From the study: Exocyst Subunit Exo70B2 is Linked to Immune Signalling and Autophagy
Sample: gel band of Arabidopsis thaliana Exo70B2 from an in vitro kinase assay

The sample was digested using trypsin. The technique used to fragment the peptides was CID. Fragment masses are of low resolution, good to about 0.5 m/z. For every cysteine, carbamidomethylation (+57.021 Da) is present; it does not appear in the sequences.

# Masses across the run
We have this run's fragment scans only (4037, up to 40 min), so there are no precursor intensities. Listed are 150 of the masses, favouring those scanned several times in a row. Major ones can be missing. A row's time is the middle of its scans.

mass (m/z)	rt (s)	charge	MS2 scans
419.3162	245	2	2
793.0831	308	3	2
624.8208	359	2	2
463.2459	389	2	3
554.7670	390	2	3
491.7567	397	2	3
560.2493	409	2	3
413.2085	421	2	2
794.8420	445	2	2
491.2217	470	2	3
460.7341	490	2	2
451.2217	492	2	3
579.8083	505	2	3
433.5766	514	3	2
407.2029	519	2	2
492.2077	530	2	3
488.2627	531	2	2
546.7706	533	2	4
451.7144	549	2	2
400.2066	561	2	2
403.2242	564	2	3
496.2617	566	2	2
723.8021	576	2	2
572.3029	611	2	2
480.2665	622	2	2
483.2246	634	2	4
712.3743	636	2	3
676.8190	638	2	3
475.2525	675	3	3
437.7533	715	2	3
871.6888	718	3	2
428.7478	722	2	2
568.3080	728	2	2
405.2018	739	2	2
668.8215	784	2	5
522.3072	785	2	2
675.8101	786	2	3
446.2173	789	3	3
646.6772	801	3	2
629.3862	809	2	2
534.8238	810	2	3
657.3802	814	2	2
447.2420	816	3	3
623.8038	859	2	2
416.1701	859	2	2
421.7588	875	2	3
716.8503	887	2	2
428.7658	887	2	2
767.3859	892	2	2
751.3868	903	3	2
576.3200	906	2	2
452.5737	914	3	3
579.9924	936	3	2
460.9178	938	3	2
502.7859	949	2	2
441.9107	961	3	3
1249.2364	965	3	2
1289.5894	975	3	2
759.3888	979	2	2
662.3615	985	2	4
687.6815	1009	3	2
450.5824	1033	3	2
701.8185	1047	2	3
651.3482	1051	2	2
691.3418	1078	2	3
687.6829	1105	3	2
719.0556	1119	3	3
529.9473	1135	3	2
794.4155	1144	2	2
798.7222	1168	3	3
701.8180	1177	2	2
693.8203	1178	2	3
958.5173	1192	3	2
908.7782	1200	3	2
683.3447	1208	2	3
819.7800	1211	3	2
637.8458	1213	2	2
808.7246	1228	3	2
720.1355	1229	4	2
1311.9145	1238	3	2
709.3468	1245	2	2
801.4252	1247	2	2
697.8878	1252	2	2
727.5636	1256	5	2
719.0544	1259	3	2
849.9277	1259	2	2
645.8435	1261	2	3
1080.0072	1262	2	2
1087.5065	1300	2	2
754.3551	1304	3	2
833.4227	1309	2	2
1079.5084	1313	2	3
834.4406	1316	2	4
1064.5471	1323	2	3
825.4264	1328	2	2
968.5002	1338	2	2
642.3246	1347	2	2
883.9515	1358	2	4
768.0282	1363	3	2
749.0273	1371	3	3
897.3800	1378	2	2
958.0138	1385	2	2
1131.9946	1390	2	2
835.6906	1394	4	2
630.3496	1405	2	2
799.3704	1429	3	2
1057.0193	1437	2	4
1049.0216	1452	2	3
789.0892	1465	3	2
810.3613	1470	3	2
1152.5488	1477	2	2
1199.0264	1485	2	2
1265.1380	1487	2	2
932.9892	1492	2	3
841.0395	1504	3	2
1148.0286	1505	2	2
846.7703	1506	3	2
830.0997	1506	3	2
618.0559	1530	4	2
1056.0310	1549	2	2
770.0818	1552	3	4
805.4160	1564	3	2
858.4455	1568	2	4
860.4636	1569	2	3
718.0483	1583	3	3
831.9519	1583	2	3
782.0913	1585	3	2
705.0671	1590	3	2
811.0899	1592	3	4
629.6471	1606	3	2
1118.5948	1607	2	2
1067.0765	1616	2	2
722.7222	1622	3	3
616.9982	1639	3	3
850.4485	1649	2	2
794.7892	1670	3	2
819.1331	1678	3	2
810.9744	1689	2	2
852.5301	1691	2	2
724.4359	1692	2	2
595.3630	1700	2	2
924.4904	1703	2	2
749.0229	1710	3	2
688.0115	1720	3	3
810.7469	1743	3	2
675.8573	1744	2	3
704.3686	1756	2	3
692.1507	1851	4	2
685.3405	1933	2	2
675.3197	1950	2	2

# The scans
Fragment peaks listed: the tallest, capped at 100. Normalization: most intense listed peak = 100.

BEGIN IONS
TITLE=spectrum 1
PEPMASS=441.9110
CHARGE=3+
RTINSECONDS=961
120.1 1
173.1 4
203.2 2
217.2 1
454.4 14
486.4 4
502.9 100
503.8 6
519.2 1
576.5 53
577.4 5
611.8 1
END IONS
Putative peptide: TAFPGGGIHPITR (highly likely)
Source protein: Exocyst complex component EXO70B2 (EXO70B2, Q9LMJ4)
Fragment ions: [(486.4, "y(4)"), (454.4, "y(9)++"), (502.9, "y(10)++"), (576.5, "y(11)++"), (173.1, "b(2)"), (120.1, "immonium F")]

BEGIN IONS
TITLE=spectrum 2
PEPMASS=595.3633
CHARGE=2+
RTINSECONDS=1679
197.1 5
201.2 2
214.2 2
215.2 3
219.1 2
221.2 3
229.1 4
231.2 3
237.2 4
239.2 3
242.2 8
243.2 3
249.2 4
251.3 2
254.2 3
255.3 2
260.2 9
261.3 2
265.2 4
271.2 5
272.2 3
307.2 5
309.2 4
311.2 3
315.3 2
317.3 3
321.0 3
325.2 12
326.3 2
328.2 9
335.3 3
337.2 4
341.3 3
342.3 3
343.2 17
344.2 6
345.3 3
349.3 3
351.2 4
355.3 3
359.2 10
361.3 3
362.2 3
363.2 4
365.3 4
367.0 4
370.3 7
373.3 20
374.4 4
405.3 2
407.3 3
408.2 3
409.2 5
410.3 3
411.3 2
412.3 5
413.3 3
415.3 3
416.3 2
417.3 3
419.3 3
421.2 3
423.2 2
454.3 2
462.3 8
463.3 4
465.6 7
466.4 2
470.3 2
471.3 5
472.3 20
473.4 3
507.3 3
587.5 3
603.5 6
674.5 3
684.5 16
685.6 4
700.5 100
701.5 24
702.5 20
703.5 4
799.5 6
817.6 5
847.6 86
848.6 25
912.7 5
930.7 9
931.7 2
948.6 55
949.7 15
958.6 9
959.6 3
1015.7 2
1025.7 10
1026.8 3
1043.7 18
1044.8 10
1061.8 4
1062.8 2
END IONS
Putative peptide: AGLTFLVDLIK (almost certain)
Source protein: Maltose/maltodextrin-binding periplasmic protein (malE, P0AEX9, Escherichia coli)
Fragment ions: [(260.2, "y(2)"), (373.3, "y(3)"), (587.5, "y(5)"), (700.5, "y(6)"), (847.6, "y(7)"), (948.6, "y(8)"), (1061.8, "y(9)"), (242.2, "b(3)"), (343.2, "b(4)"), (702.5, "b(7)"), (817.6, "b(8)"), (1043.7, "b(10)"), (355.3, "y(3)-H2O"), (470.3, "y(4)-H2O"), (471.3, "y(4)-NH3"), (325.2, "b(4)-H2O"), (472.3, "b(5)-H2O"), (684.5, "b(7)-H2O"), (799.5, "b(8)-H2O"), (1025.7, "b(10)-H2O"), (214.2, "a(3)"), (315.3, "a(4)"), (930.7, "b(9) or y(8)-H2O"), (374.4, "y(3) isotope"), (473.4, "b(5)-H2O isotope"), (685.6, "b(7)-H2O isotope"), (701.5, "y(6) isotope"), (703.5, "b(7) isotope"), (848.6, "y(7) isotope"), (949.7, "y(8) isotope"), (1026.8, "b(10)-H2O isotope"), (1044.8, "b(10) isotope"), (1062.8, "y(9) isotope")]

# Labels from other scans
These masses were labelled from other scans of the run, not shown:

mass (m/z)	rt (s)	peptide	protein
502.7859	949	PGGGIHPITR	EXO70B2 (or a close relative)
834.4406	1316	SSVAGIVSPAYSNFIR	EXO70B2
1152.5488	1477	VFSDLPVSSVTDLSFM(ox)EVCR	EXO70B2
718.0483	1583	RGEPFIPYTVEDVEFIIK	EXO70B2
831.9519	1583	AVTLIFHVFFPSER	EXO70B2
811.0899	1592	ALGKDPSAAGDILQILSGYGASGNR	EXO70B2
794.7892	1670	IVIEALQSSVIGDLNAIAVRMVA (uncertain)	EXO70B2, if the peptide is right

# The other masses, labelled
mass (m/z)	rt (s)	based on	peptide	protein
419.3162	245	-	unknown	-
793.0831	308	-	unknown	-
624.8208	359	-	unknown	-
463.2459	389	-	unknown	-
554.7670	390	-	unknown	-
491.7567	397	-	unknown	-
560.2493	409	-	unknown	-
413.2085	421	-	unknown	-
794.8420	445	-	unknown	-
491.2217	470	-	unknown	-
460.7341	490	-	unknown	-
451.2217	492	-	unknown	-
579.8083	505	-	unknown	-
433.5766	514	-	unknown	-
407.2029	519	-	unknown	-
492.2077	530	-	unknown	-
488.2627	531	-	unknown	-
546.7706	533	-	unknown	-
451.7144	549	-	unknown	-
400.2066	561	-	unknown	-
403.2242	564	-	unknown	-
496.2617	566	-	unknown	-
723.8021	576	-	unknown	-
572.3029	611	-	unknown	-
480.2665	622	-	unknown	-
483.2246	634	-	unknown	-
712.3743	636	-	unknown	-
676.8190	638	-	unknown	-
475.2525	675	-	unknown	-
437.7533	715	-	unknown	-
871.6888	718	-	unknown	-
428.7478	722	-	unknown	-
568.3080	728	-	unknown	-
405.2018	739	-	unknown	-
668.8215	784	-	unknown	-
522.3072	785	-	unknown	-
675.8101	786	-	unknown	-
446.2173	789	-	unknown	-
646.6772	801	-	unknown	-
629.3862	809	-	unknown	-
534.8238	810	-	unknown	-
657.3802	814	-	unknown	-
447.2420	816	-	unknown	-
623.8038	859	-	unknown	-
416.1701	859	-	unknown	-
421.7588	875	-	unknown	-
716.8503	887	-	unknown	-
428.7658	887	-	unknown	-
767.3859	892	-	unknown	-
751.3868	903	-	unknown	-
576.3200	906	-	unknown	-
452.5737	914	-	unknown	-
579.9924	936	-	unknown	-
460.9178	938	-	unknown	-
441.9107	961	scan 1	TAFPGGGIHPITR	EXO70B2
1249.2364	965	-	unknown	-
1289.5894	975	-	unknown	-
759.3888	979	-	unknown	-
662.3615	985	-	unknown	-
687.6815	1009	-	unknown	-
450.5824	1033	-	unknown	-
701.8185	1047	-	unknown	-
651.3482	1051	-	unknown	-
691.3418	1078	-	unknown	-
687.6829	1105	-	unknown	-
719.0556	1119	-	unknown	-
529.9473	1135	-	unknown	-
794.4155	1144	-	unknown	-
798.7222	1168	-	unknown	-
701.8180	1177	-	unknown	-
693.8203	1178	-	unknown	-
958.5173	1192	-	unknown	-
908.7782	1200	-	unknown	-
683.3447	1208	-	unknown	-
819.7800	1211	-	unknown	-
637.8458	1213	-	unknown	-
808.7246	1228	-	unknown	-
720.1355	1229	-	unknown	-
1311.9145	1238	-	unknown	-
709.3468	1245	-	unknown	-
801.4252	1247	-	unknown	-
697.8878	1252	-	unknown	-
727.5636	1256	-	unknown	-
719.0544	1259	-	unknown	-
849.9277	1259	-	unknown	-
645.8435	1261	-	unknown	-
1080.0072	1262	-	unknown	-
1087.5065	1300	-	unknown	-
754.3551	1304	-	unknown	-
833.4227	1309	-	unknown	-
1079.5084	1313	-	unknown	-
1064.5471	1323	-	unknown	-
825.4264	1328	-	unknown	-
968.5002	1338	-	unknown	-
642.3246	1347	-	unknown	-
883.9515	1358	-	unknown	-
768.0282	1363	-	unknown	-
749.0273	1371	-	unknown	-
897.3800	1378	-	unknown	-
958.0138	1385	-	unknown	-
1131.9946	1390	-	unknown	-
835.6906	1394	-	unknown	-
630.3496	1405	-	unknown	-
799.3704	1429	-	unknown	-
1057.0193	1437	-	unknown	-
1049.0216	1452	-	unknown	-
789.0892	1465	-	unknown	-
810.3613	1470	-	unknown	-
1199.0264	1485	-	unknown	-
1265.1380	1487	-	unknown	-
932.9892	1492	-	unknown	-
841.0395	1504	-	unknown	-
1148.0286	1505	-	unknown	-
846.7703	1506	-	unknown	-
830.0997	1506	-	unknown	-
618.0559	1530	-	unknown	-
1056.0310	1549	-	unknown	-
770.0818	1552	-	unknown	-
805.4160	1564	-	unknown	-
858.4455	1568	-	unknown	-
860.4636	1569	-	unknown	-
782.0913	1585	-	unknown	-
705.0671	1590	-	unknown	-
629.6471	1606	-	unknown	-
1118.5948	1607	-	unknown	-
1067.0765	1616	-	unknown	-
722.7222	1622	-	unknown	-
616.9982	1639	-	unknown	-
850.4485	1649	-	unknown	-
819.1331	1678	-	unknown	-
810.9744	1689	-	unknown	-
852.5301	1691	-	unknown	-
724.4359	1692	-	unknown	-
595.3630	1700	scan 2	AGLTFLVDLIK	malE
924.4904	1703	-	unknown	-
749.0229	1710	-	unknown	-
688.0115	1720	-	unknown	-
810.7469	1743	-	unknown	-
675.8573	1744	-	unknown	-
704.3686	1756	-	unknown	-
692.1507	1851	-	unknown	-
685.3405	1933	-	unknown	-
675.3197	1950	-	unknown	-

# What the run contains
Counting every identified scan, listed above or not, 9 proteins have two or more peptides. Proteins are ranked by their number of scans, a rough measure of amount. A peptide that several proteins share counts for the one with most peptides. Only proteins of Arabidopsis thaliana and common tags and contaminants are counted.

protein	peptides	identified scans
Exocyst complex component EXO70B2 (EXO70B2, Q9LMJ4)	38	100
Maltose/maltodextrin-binding periplasmic protein (malE, P0AEX9, Escherichia coli)	30	61
Keratin, type II cytoskeletal 2 epidermal (KRT2, P35908, Homo sapiens), a common contaminant	5	6
Keratin, type I cytoskeletal 9 (KRT9, P35527, Homo sapiens), a common contaminant	4	4
Keratin, type II cytoskeletal 1 (KRT1, P04264, Homo sapiens), a common contaminant	4	4
Exocyst complex component EXO70B1 (EXO70B1, Q9FGH9)	3	4
Trypsin (P00761, Sus scrofa), a common contaminant	3	4
Hornerin (HRNR, Q86YZ3, Homo sapiens), a common contaminant	3	3
Keratin, type I cytoskeletal 10 (KRT10, P13645, Homo sapiens), a common contaminant	2	2